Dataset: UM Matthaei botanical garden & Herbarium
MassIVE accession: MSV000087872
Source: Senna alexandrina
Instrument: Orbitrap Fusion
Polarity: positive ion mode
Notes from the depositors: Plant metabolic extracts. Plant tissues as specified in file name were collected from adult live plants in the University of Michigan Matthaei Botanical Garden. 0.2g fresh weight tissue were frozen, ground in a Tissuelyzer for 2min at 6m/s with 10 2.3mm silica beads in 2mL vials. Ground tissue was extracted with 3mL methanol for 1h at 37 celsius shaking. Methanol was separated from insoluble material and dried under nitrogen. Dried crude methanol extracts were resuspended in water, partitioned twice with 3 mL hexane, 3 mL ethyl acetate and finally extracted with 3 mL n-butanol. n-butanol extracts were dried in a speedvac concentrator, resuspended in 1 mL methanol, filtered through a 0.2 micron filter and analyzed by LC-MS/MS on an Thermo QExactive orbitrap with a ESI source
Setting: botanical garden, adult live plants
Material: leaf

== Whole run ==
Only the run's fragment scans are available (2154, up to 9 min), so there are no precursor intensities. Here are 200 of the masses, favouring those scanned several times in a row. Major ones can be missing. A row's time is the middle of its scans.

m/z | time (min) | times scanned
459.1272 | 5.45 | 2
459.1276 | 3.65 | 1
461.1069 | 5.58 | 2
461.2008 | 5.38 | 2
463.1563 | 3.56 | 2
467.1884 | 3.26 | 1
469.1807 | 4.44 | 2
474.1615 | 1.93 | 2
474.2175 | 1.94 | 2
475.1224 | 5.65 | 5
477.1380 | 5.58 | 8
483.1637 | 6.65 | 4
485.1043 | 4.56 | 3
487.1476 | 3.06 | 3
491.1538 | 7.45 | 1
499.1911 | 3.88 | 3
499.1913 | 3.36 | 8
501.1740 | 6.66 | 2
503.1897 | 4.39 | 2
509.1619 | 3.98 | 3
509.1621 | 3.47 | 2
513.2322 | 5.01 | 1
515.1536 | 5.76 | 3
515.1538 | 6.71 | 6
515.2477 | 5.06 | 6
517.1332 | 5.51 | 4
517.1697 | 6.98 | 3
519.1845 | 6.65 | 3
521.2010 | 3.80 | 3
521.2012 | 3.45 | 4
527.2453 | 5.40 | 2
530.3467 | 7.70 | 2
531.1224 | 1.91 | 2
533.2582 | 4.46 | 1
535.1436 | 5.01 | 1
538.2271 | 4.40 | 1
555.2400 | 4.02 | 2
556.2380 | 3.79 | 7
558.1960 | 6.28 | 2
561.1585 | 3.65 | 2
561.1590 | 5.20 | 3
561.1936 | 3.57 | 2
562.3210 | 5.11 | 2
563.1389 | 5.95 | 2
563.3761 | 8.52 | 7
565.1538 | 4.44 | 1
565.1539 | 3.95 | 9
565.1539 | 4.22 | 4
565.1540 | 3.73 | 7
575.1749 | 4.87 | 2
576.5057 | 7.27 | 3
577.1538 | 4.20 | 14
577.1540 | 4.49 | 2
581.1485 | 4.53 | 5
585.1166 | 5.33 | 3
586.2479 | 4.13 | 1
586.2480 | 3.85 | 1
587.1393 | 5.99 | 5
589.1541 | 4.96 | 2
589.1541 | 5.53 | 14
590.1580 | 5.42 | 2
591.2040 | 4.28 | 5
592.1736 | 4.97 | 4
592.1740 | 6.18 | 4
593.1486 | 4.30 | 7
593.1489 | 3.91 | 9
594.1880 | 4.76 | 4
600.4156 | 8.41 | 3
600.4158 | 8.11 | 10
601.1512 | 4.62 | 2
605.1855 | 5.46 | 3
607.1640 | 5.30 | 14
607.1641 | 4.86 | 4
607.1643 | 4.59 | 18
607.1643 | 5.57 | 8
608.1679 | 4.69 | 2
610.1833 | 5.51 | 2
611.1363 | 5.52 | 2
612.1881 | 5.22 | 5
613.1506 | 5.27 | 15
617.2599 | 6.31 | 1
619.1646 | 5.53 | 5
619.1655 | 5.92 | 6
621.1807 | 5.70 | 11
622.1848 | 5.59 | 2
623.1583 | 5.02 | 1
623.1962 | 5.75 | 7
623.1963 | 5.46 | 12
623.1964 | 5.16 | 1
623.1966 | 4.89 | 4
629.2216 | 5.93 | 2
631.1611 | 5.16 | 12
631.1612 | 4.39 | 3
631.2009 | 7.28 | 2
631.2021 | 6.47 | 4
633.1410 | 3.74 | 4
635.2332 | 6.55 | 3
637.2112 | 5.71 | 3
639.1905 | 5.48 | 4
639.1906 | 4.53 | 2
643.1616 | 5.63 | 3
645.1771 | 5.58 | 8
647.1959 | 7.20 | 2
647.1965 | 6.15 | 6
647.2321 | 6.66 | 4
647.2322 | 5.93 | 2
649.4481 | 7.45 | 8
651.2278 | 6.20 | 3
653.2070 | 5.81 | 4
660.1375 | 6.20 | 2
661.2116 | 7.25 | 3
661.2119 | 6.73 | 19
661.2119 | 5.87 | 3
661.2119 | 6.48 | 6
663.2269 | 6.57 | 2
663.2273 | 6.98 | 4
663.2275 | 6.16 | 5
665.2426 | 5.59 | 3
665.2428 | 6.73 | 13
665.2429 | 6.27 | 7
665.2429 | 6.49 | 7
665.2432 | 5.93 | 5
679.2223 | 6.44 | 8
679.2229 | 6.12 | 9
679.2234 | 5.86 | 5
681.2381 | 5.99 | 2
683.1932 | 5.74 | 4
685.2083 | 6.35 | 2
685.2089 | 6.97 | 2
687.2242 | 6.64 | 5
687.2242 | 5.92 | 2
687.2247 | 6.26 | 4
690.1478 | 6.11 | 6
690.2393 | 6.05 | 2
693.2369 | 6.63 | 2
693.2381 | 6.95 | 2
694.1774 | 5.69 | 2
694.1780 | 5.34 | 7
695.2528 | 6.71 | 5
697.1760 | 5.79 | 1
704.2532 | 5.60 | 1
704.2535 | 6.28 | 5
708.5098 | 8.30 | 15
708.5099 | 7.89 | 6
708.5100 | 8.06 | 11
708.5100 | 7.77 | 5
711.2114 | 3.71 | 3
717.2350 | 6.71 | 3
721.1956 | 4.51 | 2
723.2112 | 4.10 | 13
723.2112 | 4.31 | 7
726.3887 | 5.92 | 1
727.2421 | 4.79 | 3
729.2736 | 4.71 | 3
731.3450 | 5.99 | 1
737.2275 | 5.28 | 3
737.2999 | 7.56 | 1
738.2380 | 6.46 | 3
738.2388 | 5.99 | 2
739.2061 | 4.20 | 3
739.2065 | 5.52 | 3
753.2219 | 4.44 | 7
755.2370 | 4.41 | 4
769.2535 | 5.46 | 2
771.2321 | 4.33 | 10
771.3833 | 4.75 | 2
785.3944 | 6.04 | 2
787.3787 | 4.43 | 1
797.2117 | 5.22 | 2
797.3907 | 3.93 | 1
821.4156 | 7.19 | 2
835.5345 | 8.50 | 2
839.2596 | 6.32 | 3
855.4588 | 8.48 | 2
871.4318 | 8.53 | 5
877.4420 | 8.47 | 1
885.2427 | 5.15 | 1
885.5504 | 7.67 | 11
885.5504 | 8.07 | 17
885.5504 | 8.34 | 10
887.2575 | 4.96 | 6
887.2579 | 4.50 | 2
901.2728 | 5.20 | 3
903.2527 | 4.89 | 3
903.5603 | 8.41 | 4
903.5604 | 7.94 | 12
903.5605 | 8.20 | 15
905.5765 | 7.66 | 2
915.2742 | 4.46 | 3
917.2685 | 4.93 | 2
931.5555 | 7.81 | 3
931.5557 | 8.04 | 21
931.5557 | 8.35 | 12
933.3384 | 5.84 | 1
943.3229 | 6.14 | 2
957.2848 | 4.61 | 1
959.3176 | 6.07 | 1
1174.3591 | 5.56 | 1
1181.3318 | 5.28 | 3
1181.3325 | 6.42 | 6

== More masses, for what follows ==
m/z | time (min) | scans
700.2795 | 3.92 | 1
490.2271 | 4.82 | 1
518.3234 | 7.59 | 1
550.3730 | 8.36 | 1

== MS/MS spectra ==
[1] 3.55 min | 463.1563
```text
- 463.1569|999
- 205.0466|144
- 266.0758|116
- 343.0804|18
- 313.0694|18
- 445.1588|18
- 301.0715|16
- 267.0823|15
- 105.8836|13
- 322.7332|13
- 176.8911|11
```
[M+Na]+ of C21H28O10; best candidate, uncertain: COc1cc(C(O)C(CO)Oc2c(OC)cc(C(O)C(O)CO)cc2OC)ccc1O.
Peak formulas, by exact mass:
463.1569 C21H28NaO10+ precursor
266.0758 C11H15NaO6+•
205.0466 C9H10NaO4+
Possible structures for C21H28O10 [M+Na]+ (probability):
0.58 COc1cc(C(O)C(CO)Oc2c(OC)cc(C(O)C(O)CO)cc2OC)ccc1O
0.42 none of these

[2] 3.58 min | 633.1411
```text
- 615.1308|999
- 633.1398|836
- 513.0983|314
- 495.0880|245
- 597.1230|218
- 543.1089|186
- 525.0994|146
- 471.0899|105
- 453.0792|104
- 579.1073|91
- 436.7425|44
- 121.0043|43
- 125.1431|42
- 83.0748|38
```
[M+Na]+ of C27H30O16: Luteolin 6-C-glucoside 8-C-arabinoside, O=c1cc(-c2ccc(O)c(O)c2)oc2c(C3OC(CO)C(O)C(O)C3O)c(O)c(C3OC(CO)C(O)C(O)C3O)c(O)c12, or an isomer much like it.
Peak formulas, by exact mass:
633.1398 C27H30NaO16+ precursor
615.1308 C27H28NaO15+ (H2O lost)
543.1089 C24H24NaO13+ (C3H6O3 lost)
525.0994 C24H22NaO12+
513.0983 C23H22NaO12+
495.0880 C23H20NaO11+
471.0899 C21H20NaO11+
453.0792 C21H18NaO10+
Possible structures for C27H30O16 [M+Na]+ (probability):
0.29 Luteolin 6-C-glucoside 8-C-arabinoside, O=c1cc(-c2ccc(O)c(O)c2)oc2c(C3OC(CO)C(O)C(O)C3O)c(O)c(C3OC(CO)C(O)C(O)C3O)c(O)c12
0.71 none of these

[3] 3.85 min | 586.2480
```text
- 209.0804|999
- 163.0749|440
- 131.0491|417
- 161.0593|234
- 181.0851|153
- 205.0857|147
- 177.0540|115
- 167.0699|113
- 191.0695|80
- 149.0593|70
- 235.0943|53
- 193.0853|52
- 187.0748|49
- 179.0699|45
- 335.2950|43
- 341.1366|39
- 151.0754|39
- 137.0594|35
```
Tentatively COc1cc(C=CCO)ccc1OC(CO)C(OC1OC(CO)C(O)C(O)C1O)c1cc(OC)c(O)c(OC)c1 or a related isomer (C27H36O13, [M+NH4]+).
Peak formulas, by exact mass:
209.0804 C11H13O4+
205.0857 C12H13O3+
193.0853 C11H13O3+
191.0695 C11H11O3+
187.0748 C12H11O2+
181.0851 C10H13O3+
179.0699 C10H11O3+
177.0540 C10H9O3+
167.0699 C9H11O3+
163.0749 C10H11O2+
161.0593 C10H9O2+
149.0593 C9H9O2+
131.0491 C9H7O+
Possible structures for C27H36O13 [M+NH4]+ (probability):
0.15 COc1cc(C=CCO)ccc1OC(CO)C(OC1OC(CO)C(O)C(O)C1O)c1cc(OC)c(O)c(OC)c1
0.07 COc1cc(C=CCO)ccc1OC(CO)C(O)c1cc(OC)c(OC2OC(CO)C(O)C(O)C2O)c(OC)c1
0.04 Guaiacylglycerol beta-sinapyl ether 7-O-glucoside, COc1cc(C(OC2OC(CO)C(O)C(O)C2O)C(CO)Oc2c(OC)cc(C=CCO)cc2OC)ccc1O
0.03 Citrusin B, COc1cc(C(O)C(CO)Oc2c(OC)cc(C=CCO)cc2OC)ccc1OC1OC(CO)C(O)C(O)C1O
0.71 none of these

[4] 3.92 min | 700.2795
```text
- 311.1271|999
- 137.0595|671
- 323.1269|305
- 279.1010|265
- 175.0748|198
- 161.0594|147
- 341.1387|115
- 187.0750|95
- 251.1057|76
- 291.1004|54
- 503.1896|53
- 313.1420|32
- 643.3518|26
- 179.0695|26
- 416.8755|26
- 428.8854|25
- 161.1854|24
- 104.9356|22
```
Tentatively COc1cc(C2Oc3c(OC)cc(C=CCOC4OC(CO)C(O)C(O)C4O)cc3C2CO)ccc1OC1OC(CO)C(O)C(O)C1O or a related isomer (C32H42O16, [M+NH4]+).
Peak formulas, by exact mass:
503.1896 C26H31O10+
341.1387 C20H21O5+
323.1269 C20H19O4+
311.1271 C19H19O4+
291.1004 C19H15O3+
279.1010 C18H15O3+
251.1057 C17H15O2+
187.0750 C12H11O2+
175.0748 C11H11O2+
161.0594 C10H9O2+
137.0595 C8H9O2+

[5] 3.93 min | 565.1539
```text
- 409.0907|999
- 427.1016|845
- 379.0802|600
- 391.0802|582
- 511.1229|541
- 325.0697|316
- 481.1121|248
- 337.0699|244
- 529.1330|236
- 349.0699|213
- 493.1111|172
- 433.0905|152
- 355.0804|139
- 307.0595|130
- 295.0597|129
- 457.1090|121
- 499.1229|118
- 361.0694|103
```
Isoschaftoside, C26H28O14, [M+H]+, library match (level 2). SMILES c12c(O)c(C3OCC(O)C(O)C3O)c(O)c(C3OC(CO)C(O)C(O)C3O)c1oc(-c1ccc(O)cc1)cc2=O Could also be Schaftoside (O=c1cc(-c2ccc(O)cc2)oc2c(C3OCC(O)C(O)C3O)c(O)c(C3OC(CO)C(O)C(O)C3O)c(O)c12).
Peak formulas, by exact mass:
529.1330 C26H25O12+ (2 H2O lost)
511.1229 C26H23O11+ (3 H2O lost)
499.1229 C25H23O11+
493.1111 C26H21O10+
481.1121 C25H21O10+
433.0905 C24H17O8+
427.1016 C22H19O9+
355.0804 C19H15O7+
337.0699 C19H13O6+
325.0697 C18H13O6+
307.0595 C18H11O5+
295.0597 C17H11O5+

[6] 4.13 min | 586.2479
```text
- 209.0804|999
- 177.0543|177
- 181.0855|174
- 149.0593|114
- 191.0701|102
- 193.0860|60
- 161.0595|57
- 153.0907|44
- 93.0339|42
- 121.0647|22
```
Tentatively Citrusin B, COc1cc(C(O)C(CO)Oc2c(OC)cc(C=CCO)cc2OC)ccc1OC1OC(CO)C(O)C(O)C1O or a related isomer (C27H36O13, [M+NH4]+).
Peak formulas, by exact mass:
209.0804 C11H13O4+
193.0860 C11H13O3+
191.0701 C11H11O3+
181.0855 C10H13O3+
177.0543 C10H9O3+
161.0595 C10H9O2+
153.0907 C9H13O2+
149.0593 C9H9O2+
93.0339 C6H5O+
Possible structures for C27H36O13 [M+NH4]+ (probability):
0.30 Citrusin B, COc1cc(C(O)C(CO)Oc2c(OC)cc(C=CCO)cc2OC)ccc1OC1OC(CO)C(O)C(O)C1O
0.11 Guaiacylglycerol beta-sinapyl ether 7-O-glucoside, COc1cc(C(OC2OC(CO)C(O)C(O)C2O)C(CO)Oc2c(OC)cc(C=CCO)cc2OC)ccc1O
0.03 COc1cc(C(O)C(CO)Oc2c(OC)cc(C=CCOC3OC(CO)C(O)C(O)C3O)cc2OC)ccc1O
0.56 none of these

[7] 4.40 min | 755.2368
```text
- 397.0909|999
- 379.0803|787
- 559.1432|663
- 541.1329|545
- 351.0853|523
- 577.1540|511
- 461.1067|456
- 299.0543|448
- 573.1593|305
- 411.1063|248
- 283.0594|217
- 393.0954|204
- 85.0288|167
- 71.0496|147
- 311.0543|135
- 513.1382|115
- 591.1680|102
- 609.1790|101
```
Tentatively COc1cc2oc(-c3ccc(OC4OC(CO)C(O)C(O)C4O)cc3)cc(=O)c2c(O)c1C1OC(CO)C(O)C(O)C1OC1OC(C)C(O)C(O)C1O or a related isomer (C34H42O19, [M+H]+).
Peak formulas, by exact mass:
609.1790 C28H33O15+
577.1540 C27H29O14+
573.1593 C28H29O13+
559.1432 C27H27O13+
513.1382 C26H25O11+
461.1067 C22H21O11+
411.1063 C22H19O8+
397.0909 C21H17O8+
393.0954 C22H17O7+
379.0803 C21H15O7+
351.0853 C20H15O6+
311.0543 C17H11O6+
299.0543 C16H11O6+
283.0594 C16H11O5+
85.0288 C4H5O2+
71.0496 C4H7O+

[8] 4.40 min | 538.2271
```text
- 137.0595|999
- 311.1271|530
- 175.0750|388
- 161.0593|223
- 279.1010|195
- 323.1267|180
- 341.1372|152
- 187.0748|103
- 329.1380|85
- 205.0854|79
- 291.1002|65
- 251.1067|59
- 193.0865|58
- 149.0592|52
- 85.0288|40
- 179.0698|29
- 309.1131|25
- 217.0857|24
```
[M+NH4]+ of Dehydrodiconiferyl alcohol 4-O-beta-D-glucopyranoside (C26H32O11); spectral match. COc1cc(C2Oc3c(OC)cc(C=CCO)cc3C2CO)ccc1OC1OC(CO)C(O)C(O)C1O A positional isomer or stereoisomer could give the same spectrum.
Peak formulas, by exact mass:
341.1372 C20H21O5+
329.1380 C19H21O5+
311.1271 C19H19O4+
279.1010 C18H15O3+
251.1067 C17H15O2+
217.0857 C13H13O3+
205.0854 C12H13O3+
193.0865 C11H13O3+
187.0748 C12H11O2+
175.0750 C11H11O2+
161.0593 C10H9O2+
149.0592 C9H9O2+
137.0595 C8H9O2+
85.0288 C4H5O2+

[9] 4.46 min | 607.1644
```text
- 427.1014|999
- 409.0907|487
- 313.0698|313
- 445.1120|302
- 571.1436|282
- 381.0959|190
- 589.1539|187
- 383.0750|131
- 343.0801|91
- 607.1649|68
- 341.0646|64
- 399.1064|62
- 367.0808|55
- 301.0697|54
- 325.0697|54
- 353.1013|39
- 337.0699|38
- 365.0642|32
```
C28H31O15+; most likely C28H30O15 as [M+H]+. No structure assigned.
Peak formulas, by exact mass:
607.1649 C28H31O15+ precursor
589.1539 C28H29O14+ (H2O lost)
571.1436 C28H27O13+ (2 H2O lost)
445.1120 C22H21O10+
427.1014 C22H19O9+
409.0907 C22H17O8+
399.1064 C21H19O8+
383.0750 C20H15O8+
381.0959 C21H17O7+
367.0808 C20H15O7+
343.0801 C18H15O7+
341.0646 C18H13O7+
325.0697 C18H13O6+
301.0697 C16H13O6+

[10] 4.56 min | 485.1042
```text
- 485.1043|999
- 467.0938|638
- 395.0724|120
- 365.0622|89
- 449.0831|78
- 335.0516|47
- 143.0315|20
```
[M+Na]+ of C22H22O11; probably Isoscoparin, COc1cc(-c2cc(=O)c3c(O)c(C4OC(CO)C(O)C(O)C4O)c(O)cc3o2)ccc1O or a near isomer.
Peak formulas, by exact mass:
485.1043 C22H22NaO11+ precursor
467.0938 C22H20NaO10+ (H2O lost)
395.0724 C19H16NaO8+ (C3H6O3 lost)
365.0622 C18H14NaO7+
335.0516 C17H12NaO6+
Possible structures for C22H22O11 [M+Na]+ (probability):
0.09 Isoscoparin, COc1cc(-c2cc(=O)c3c(O)c(C4OC(CO)C(O)C(O)C4O)c(O)cc3o2)ccc1O
0.04 Swertiajaponin, COc1cc2oc(-c3ccc(O)c(O)c3)cc(=O)c2c(O)c1C1OC(CO)C(O)C(O)C1O
0.87 none of these

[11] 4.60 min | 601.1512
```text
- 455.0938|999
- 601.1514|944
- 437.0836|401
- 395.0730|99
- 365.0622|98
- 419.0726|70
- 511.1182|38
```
Level 3: C27H30O14 | [M+Na]+ | isovitexin 2''-O-rhamnoside or isomer | CC1OC(OC2C(c3c(O)cc4oc(-c5ccc(O)cc5)cc(=O)c4c3O)OC(CO)C(O)C2O)C(O)C(O)C1O Alternative with the same formula: Vitexin-2''-O-rhamnoside (CC1OC(OC2C(c3c(O)cc(O)c4c(=O)cc(-c5ccc(O)cc5)oc34)OC(CO)C(O)C2O)C(O)C(O)C1O).
Peak formulas, by exact mass:
601.1514 C27H30NaO14+ precursor
455.0938 C21H20NaO10+
437.0836 C21H18NaO9+
419.0726 C21H16NaO8+
395.0730 C19H16NaO8+
365.0622 C18H14NaO7+

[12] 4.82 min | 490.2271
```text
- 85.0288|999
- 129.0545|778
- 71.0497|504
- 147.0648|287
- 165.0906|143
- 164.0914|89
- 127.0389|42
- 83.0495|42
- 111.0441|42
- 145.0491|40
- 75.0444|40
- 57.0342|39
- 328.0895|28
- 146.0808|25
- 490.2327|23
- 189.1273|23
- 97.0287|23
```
Tentatively Eugenol rutinoside, C=CCc1ccc(OC2OC(COC3OC(C)C(O)C(O)C3O)C(O)C(O)C2O)c(OC)c1 or a related isomer (C22H32O11, [M+NH4]+).
Peak formulas, by exact mass:
490.2327 C22H36NO11+ precursor
165.0906 C10H13O2+
164.0914 C6H14NO4+
147.0648 C6H11O4+
129.0545 C6H9O3+
127.0389 C6H7O3+
111.0441 C6H7O2+
85.0288 C4H5O2+
83.0495 C5H7O+
71.0497 C4H7O+
Possible structures for C22H32O11 [M+NH4]+ (probability):
0.35 Eugenol rutinoside, C=CCc1ccc(OC2OC(COC3OC(C)C(O)C(O)C3O)C(O)C(O)C2O)c(OC)c1
0.65 none of these

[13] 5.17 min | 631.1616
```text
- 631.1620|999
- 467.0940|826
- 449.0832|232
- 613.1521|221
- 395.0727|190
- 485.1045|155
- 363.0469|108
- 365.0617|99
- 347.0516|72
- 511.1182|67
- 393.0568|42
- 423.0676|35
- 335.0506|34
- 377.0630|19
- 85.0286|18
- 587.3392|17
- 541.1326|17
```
Tentatively COc1cc(-c2cc(=O)c3c(O)c(C4OC(CO)C(O)C(O)C4OC4OC(C)C(O)C(O)C4O)c(O)cc3o2)ccc1O or a related isomer (C28H32O15, [M+Na]+).
Peak formulas, by exact mass:
631.1620 C28H32NaO15+ precursor
613.1521 C28H30NaO14+ (H2O lost)
485.1045 C22H22NaO11+
467.0940 C22H20NaO10+
449.0832 C22H18NaO9+
423.0676 C20H16NaO9+
395.0727 C19H16NaO8+
393.0568 C19H14NaO8+
365.0617 C18H14NaO7+
363.0469 C18H12NaO7+
347.0516 C18H12NaO6+

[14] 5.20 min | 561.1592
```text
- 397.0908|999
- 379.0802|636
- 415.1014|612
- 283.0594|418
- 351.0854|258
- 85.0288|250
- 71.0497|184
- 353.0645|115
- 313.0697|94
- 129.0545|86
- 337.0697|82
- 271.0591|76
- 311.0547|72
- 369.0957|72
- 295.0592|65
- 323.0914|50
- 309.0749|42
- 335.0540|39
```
[M+H]+ of C27H28O13; probably cassiaoccidentalin A, CC1OC(c2c(O)cc3oc(-c4ccc(O)cc4)cc(=O)c3c2O)C(OC2OC(C)C(O)C(O)C2O)C(=O)C1O or a near isomer.
Peak formulas, by exact mass:
415.1014 C21H19O9+
397.0908 C21H17O8+
379.0802 C21H15O7+
369.0957 C20H17O7+
353.0645 C19H13O7+
351.0854 C20H15O6+
337.0697 C19H13O6+
323.0914 C19H15O5+
311.0547 C17H11O6+
309.0749 C18H13O5+
295.0592 C17H11O5+
283.0594 C16H11O5+
271.0591 C15H11O5+
129.0545 C6H9O3+
85.0288 C4H5O2+
71.0497 C4H7O+
Possible structures for C27H28O13 [M+H]+ (probability):
0.16 cassiaoccidentalin A, CC1OC(c2c(O)cc3oc(-c4ccc(O)cc4)cc(=O)c3c2O)C(OC2OC(C)C(O)C(O)C2O)C(=O)C1O
0.04 CC1OC(c2c(O)cc(O)c3c(=O)cc(-c4ccc(O)cc4)oc23)C(OC2OC(C)C(O)C(O)C2O)C(=O)C1O
0.80 none of these

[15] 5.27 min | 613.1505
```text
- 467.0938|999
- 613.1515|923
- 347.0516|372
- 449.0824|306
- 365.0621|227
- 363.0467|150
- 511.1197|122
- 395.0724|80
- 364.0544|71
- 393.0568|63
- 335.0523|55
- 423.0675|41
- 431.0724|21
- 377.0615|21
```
Tentatively 3'-O-Methylmaysin, COc1cc(-c2cc(=O)c3c(O)c(C4OC(C)C(=O)C(O)C4OC4OC(C)C(O)C(O)C4O)c(O)cc3o2)ccc1O or a related isomer (C28H30O14, [M+Na]+).
Peak formulas, by exact mass:
613.1515 C28H30NaO14+ precursor
511.1197 C24H24NaO11+
467.0938 C22H20NaO10+
449.0824 C22H18NaO9+
423.0675 C20H16NaO9+
395.0724 C19H16NaO8+
393.0568 C19H14NaO8+
365.0621 C18H14NaO7+
363.0467 C18H12NaO7+
347.0516 C18H12NaO6+
335.0523 C17H12NaO6+

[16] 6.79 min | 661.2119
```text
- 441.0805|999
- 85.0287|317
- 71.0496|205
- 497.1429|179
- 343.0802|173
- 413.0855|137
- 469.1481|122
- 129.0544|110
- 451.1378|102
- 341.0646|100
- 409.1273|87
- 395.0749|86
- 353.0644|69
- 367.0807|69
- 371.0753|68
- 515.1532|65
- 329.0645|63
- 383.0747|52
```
C32H37O15+; most likely C32H36O15 as [M+H]+. No structure assigned.
Peak formulas, by exact mass:
515.1532 C26H27O11+
497.1429 C26H25O10+
469.1481 C25H25O9+
451.1378 C25H23O8+
441.0805 C22H17O10+
413.0855 C21H17O9+
409.1273 C23H21O7+
395.0749 C21H15O8+
383.0747 C20H15O8+
371.0753 C19H15O8+
367.0807 C20H15O7+
353.0644 C19H13O7+
343.0802 C18H15O7+
341.0646 C18H13O7+
329.0645 C17H13O7+
129.0544 C6H9O3+
85.0287 C4H5O2+
71.0496 C4H7O+

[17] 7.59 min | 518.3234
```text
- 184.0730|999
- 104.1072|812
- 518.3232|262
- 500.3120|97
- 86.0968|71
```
lysophosphatidylcholine; LPC 18:3; C26H48NO7P; [M+H]+. Double-bond position and branching are not determined.
Peak formulas, by exact mass:
518.3232 C26H49NO7P+ precursor
500.3120 C26H47NO6P+ (H2O lost)
184.0730 C5H15NO4P+
104.1072 C5H14NO+
86.0968 C5H12N+

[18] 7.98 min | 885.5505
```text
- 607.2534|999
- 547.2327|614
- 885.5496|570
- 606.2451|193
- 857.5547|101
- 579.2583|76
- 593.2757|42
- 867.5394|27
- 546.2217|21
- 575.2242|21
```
Tentatively Pheophytin-b, C=Cc1c(C)c2cc3nc(c4c5[nH]c(cc6nc(cc1[nH]2)C(C=O)=C6CC)c(C)c5C(=O)C4C(=O)OC)C(CCC(=O)OCC=C(C)CCCC(C)CCCC(C)CCCC(C)C)C3C or a related isomer (C55H72N4O6, [M+H]+).
Peak formulas, by exact mass:
885.5496 C55H73N4O6+ precursor
857.5547 C54H73N4O5+ (CO lost)
607.2534 C35H35N4O6+
606.2451 C35H34N4O6+•
593.2757 C35H37N4O5+
579.2583 C34H35N4O5+
547.2327 C33H31N4O4+

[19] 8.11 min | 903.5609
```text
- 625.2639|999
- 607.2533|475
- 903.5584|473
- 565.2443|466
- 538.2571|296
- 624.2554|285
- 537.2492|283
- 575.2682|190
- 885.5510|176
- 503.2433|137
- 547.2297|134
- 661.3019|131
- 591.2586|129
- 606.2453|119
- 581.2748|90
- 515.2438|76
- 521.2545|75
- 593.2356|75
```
Tentatively C=Cc1c(C)c2cc3nc(c4c5nc(cc6[nH]c(cc1[nH]2)c(C)c6CC)C(C)=C5C(=O)OC4(O)C(=O)OC)C(CCC(=O)OCC=C(C)CCCC(C)CCCC(C)CCCC(C)C)C3C or a related isomer (C55H74N4O7, [M+H]+).
Peak formulas, by exact mass:
903.5584 C55H75N4O7+ precursor
885.5510 C55H73N4O6+ (H2O lost)
661.3019 C39H41N4O6+
625.2639 C35H37N4O7+
624.2554 C35H36N4O7+•
607.2533 C35H35N4O6+
606.2453 C35H34N4O6+•
591.2586 C35H35N4O5+
581.2748 C34H37N4O5+
575.2682 C35H35N4O4+
565.2443 C33H33N4O5+
547.2297 C30H33N3O7+•
537.2492 C32H33N4O4+

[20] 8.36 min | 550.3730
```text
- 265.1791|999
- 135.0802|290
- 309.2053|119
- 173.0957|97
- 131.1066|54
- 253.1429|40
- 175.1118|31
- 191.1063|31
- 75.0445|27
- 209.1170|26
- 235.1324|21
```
[M+NH4]+ of C31H48O7; best candidate, uncertain: CCCCOCCOCC(O)COc1ccc(C(C)(C)c2ccc(OCC(O)COCCCC)cc2)cc1.
Peak formulas, by exact mass:
309.2053 C18H29O4+
265.1791 C16H25O3+
173.0957 C12H13O+
135.0802 C9H11O+
131.1066 C7H15O2+
Possible structures for C31H48O7 [M+NH4]+ (probability):
0.65 CCCCOCCOCC(O)COc1ccc(C(C)(C)c2ccc(OCC(O)COCCCC)cc2)cc1
0.03 CC(C)COCCOCC(O)COc1ccc(C(C)(C)c2ccc(OCC(O)COCC(C)C)cc2)cc1 (in silico)
0.32 none of these

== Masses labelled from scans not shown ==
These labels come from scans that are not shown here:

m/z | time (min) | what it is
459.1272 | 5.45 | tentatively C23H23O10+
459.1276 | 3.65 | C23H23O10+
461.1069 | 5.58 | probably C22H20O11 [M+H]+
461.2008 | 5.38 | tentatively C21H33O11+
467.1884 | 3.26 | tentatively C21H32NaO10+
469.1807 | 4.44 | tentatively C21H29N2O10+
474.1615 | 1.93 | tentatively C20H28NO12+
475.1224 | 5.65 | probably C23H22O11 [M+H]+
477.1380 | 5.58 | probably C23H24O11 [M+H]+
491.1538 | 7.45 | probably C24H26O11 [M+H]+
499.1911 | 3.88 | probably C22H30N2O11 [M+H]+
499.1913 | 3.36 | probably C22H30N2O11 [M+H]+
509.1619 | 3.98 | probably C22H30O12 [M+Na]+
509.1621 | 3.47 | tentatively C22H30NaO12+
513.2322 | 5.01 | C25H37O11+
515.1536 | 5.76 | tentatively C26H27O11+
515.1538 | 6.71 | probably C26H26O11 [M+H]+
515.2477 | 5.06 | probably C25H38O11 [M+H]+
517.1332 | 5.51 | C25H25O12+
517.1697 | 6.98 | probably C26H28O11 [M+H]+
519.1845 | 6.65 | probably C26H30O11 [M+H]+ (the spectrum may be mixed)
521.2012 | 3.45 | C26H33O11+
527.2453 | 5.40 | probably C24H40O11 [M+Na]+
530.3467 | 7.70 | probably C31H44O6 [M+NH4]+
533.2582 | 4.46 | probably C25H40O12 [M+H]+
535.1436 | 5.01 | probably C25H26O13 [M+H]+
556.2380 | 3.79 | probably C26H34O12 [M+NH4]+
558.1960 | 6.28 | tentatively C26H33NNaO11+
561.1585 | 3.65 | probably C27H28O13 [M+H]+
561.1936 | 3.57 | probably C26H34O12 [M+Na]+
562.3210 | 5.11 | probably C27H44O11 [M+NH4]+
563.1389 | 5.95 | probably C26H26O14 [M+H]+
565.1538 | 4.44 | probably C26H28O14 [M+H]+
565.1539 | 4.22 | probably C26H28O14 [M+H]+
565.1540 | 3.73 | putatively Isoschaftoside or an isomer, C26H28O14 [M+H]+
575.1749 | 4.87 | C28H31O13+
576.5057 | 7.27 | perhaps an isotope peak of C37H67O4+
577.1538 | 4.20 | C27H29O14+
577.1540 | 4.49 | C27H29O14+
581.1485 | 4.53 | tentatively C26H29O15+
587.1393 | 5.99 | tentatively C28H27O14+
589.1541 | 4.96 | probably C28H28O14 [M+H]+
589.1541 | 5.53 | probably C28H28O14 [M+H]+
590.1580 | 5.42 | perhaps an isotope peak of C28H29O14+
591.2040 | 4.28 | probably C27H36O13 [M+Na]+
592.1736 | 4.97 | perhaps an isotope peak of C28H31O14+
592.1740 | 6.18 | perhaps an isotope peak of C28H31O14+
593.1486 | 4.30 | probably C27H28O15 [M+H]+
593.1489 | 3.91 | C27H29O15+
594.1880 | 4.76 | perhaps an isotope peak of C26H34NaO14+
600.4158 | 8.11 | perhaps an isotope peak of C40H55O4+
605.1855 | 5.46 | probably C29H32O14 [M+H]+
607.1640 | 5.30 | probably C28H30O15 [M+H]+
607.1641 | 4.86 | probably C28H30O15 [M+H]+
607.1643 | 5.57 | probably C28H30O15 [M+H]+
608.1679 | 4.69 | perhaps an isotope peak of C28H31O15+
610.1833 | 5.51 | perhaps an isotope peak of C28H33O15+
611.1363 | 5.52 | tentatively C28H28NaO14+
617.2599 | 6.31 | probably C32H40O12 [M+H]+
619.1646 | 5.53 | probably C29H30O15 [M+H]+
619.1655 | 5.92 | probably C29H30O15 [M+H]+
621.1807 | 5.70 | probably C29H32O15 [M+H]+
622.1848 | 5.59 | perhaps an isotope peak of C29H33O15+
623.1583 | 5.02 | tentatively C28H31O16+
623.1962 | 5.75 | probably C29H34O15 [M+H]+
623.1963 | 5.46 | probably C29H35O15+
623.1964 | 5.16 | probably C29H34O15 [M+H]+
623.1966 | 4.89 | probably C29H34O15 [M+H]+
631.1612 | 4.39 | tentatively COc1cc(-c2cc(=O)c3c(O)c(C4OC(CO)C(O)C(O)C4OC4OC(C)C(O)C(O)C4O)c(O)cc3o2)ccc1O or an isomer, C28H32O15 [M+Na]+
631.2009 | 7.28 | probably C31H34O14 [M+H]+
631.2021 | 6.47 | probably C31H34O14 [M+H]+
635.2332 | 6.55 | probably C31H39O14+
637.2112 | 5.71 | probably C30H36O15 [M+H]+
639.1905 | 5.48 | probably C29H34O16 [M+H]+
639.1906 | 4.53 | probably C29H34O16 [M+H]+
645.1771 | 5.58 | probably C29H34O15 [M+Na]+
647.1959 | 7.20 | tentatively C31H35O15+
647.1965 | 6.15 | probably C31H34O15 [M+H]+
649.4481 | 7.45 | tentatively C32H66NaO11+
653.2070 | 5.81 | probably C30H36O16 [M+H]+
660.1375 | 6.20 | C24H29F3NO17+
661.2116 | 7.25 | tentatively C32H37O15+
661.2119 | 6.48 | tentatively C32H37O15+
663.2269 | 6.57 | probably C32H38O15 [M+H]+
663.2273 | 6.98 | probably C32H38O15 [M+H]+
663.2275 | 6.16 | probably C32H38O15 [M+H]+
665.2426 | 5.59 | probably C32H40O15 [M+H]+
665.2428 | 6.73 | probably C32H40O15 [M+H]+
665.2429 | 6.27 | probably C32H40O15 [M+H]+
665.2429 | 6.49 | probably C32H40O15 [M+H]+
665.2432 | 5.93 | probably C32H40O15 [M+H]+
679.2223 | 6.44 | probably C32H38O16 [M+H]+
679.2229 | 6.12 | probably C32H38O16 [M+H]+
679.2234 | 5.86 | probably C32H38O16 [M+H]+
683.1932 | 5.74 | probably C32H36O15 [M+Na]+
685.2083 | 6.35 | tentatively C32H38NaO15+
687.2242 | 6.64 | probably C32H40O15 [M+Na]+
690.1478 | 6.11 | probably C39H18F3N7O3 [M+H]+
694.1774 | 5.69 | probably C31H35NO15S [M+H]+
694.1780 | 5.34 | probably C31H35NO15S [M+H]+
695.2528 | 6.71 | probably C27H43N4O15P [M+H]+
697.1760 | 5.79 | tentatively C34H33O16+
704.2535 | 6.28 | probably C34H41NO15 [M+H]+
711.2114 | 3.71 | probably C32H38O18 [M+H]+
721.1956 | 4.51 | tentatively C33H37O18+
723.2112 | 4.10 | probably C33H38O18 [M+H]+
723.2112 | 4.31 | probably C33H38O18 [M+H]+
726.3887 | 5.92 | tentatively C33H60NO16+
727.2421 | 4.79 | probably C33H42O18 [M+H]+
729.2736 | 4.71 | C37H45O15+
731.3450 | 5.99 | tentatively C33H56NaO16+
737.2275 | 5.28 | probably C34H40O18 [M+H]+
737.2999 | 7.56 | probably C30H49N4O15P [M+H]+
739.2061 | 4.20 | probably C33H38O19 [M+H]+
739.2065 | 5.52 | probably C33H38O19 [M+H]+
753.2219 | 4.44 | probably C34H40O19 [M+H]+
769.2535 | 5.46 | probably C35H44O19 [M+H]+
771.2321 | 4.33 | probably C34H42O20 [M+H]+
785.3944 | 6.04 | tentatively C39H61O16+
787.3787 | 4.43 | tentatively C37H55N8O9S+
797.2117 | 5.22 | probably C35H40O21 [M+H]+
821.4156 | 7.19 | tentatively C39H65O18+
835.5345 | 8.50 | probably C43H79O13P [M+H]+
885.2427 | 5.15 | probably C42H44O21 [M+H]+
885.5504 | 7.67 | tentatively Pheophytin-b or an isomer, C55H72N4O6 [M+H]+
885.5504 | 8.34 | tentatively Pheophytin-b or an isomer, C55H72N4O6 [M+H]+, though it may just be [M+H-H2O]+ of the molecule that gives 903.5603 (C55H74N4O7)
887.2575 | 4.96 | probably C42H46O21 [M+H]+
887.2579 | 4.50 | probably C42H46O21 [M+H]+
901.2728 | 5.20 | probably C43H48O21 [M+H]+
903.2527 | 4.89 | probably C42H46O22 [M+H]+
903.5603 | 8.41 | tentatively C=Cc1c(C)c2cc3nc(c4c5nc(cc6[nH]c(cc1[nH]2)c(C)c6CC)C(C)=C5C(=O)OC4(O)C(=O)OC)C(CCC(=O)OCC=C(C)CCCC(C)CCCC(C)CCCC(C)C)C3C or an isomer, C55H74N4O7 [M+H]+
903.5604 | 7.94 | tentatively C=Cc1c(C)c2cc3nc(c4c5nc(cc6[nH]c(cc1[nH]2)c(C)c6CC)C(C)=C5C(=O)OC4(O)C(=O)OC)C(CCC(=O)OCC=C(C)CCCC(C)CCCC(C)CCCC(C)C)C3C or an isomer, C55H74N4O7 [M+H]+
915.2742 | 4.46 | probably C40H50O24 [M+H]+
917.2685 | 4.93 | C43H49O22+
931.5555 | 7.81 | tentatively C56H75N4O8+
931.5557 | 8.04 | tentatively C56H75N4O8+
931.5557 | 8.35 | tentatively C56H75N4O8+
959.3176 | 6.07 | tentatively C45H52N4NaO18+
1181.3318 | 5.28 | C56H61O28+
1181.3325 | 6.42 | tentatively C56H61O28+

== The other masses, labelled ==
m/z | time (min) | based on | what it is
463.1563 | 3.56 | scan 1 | tentatively COc1cc(C(O)C(CO)Oc2c(OC)cc(C(O)C(O)CO)cc2OC)ccc1O, C21H28O10 [M+Na]+
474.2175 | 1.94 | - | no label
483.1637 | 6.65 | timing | probably [M+H-2H2O]+ of the molecule that gives 519.1845 (C26H30O11)
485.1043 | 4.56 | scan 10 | likely Isoscoparin or an isomer, C22H22O11 [M+Na]+
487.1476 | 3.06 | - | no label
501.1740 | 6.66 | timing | probably [M+H-H2O]+ of the molecule that gives 519.1845 (C26H30O11)
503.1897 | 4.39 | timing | probably [M+H-H2O]+ of the molecule that gives 538.2271 (C26H32O11)
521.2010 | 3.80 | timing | probably [M+H-H2O]+ of the molecule that gives 556.2380 (C26H34O12)
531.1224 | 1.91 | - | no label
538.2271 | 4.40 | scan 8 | putatively Dehydrodiconiferyl alcohol 4-O-beta-D-glucopyranoside or an isomer, C26H32O11 [M+NH4]+
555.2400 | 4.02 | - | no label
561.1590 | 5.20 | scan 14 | likely cassiaoccidentalin A or an isomer, C27H28O13 [M+H]+
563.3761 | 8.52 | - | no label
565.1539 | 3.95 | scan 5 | putatively Isoschaftoside or an isomer, C26H28O14 [M+H]+
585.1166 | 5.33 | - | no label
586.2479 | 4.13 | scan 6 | tentatively Citrusin B or an isomer, C27H36O13 [M+NH4]+
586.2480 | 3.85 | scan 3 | tentatively COc1cc(C=CCO)ccc1OC(CO)C(OC1OC(CO)C(O)C(O)C1O)c1cc(OC)c(O)c(OC)c1 or an isomer, C27H36O13 [M+NH4]+
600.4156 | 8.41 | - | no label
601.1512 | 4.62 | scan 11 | tentatively isovitexin 2''-O-rhamnoside or an isomer, C27H30O14 [M+Na]+
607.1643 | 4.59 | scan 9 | probably C28H30O15 [M+H]+
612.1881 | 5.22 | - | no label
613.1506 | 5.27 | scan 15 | tentatively 3'-O-Methylmaysin or an isomer, C28H30O14 [M+Na]+
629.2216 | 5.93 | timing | probably [M+H-2H2O]+ of the molecule that gives 665.2432 (C32H40O15)
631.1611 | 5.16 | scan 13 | tentatively COc1cc(-c2cc(=O)c3c(O)c(C4OC(CO)C(O)C(O)C4OC4OC(C)C(O)C(O)C4O)c(O)cc3o2)ccc1O or an isomer, C28H32O15 [M+Na]+
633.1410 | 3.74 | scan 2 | Luteolin 6-C-glucoside 8-C-arabinoside or an isomer, C27H30O16 [M+Na]+
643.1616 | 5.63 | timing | probably [M+Na]+ of the molecule that gives 621.1807 (C29H32O15)
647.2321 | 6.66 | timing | probably [M+H-H2O]+ of the molecule that gives 665.2428 (C32H40O15)
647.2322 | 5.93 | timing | probably [M+H-H2O]+ of the molecule that gives 665.2432 (C32H40O15)
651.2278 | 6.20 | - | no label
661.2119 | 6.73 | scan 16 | probably C32H36O15 [M+H]+
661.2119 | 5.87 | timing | probably [M+H-H2O]+ of the molecule that gives 679.2234 (C32H38O16)
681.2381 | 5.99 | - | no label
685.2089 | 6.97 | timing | probably [M+Na]+ of the molecule that gives 663.2273 (C32H38O15)
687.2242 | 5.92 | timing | probably [M+Na]+ of the molecule that gives 665.2432 (C32H40O15)
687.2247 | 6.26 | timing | probably [M+Na]+ of the molecule that gives 665.2429 (C32H40O15)
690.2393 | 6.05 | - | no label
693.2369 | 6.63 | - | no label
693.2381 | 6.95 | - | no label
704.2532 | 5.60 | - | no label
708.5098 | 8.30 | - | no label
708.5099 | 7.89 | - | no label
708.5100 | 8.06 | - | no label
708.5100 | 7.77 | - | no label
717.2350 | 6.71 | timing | probably [M+Na]+ of the molecule that gives 695.2528 (C27H43N4O15P)
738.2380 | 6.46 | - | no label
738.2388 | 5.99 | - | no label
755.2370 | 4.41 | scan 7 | tentatively COc1cc2oc(-c3ccc(OC4OC(CO)C(O)C(O)C4O)cc3)cc(=O)c2c(O)c1C1OC(CO)C(O)C(O)C1OC1OC(C)C(O)C(O)C1O or an isomer, C34H42O19 [M+H]+
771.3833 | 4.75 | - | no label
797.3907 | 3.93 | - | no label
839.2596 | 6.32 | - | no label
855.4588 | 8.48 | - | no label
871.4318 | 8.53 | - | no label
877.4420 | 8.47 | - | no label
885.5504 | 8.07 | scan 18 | tentatively Pheophytin-b or an isomer, C55H72N4O6 [M+H]+
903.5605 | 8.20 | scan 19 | tentatively C=Cc1c(C)c2cc3nc(c4c5nc(cc6[nH]c(cc1[nH]2)c(C)c6CC)C(C)=C5C(=O)OC4(O)C(=O)OC)C(CCC(=O)OCC=C(C)CCCC(C)CCCC(C)CCCC(C)C)C3C or an isomer, C55H74N4O7 [M+H]+
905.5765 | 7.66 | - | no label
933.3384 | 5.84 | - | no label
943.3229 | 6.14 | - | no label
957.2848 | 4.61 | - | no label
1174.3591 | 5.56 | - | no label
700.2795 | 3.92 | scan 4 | tentatively COc1cc(C2Oc3c(OC)cc(C=CCOC4OC(CO)C(O)C(O)C4O)cc3C2CO)ccc1OC1OC(CO)C(O)C(O)C1O or an isomer, C32H42O16 [M+NH4]+
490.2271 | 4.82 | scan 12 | tentatively Eugenol rutinoside or an isomer, C22H32O11 [M+NH4]+
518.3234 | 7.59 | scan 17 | LPC 18:3, C26H48NO7P [M+H]+
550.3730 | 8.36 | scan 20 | tentatively CCCCOCCOCC(O)COc1ccc(C(C)(C)c2ccc(OCC(O)COCCCC)cc2)cc1, C31H48O7 [M+NH4]+, usually a lab contaminant

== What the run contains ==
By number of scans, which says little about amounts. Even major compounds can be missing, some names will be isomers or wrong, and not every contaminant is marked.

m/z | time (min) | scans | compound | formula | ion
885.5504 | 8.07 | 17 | tentatively Pheophytin-b or an isomer | C55H72N4O6 | [M+H]+
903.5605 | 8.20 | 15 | tentatively C=Cc1c(C)c2cc3nc(c4c5nc(cc6[nH]c(cc1[nH]2)c(C)c6CC)C(C)=C5C(=O)OC4(O)C(=O)OC)C(CCC(=O)OCC=C(C)CCCC(C)CCCC(C)CCCC(C)C)C3C or an isomer | C55H74N4O7 | [M+H]+
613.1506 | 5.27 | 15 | tentatively 3'-O-Methylmaysin or an isomer | C28H30O14 | [M+Na]+
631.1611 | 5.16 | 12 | tentatively COc1cc(-c2cc(=O)c3c(O)c(C4OC(CO)C(O)C(O)C4OC4OC(C)C(O)C(O)C4O)c(O)cc3o2)ccc1O or an isomer | C28H32O15 | [M+Na]+
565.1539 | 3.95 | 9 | putatively Isoschaftoside or an isomer | C26H28O14 | [M+H]+
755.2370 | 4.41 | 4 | tentatively COc1cc2oc(-c3ccc(OC4OC(CO)C(O)C(O)C4O)cc3)cc(=O)c2c(O)c1C1OC(CO)C(O)C(O)C1OC1OC(C)C(O)C(O)C1O or an isomer | C34H42O19 | [M+H]+
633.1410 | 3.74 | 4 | Luteolin 6-C-glucoside 8-C-arabinoside or an isomer | C27H30O16 | [M+Na]+
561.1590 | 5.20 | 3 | likely cassiaoccidentalin A or an isomer | C27H28O13 | [M+H]+
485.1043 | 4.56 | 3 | likely Isoscoparin or an isomer | C22H22O11 | [M+Na]+
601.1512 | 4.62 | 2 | tentatively isovitexin 2''-O-rhamnoside or an isomer | C27H30O14 | [M+Na]+
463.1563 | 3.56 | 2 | tentatively COc1cc(C(O)C(CO)Oc2c(OC)cc(C(O)C(O)CO)cc2OC)ccc1O | C21H28O10 | [M+Na]+
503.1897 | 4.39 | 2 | putatively Dehydrodiconiferyl alcohol 4-O-beta-D-glucopyranoside or an isomer | C26H32O11 | probably [M+H-H2O]+
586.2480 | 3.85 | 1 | tentatively COc1cc(C=CCO)ccc1OC(CO)C(OC1OC(CO)C(O)C(O)C1O)c1cc(OC)c(O)c(OC)c1 or an isomer | C27H36O13 | [M+NH4]+
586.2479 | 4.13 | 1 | tentatively Citrusin B or an isomer | C27H36O13 | [M+NH4]+
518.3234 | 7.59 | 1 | LPC 18:3 | C26H48NO7P | [M+H]+
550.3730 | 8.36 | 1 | tentatively CCCCOCCOCC(O)COc1ccc(C(C)(C)c2ccc(OCC(O)COCCCC)cc2)cc1, usually a lab contaminant | C31H48O7 | [M+NH4]+
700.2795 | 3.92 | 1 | tentatively COc1cc(C2Oc3c(OC)cc(C=CCOC4OC(CO)C(O)C(O)C4O)cc3C2CO)ccc1OC1OC(CO)C(O)C(O)C1O or an isomer | C32H42O16 | [M+NH4]+
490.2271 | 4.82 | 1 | tentatively Eugenol rutinoside or an isomer | C22H32O11 | [M+NH4]+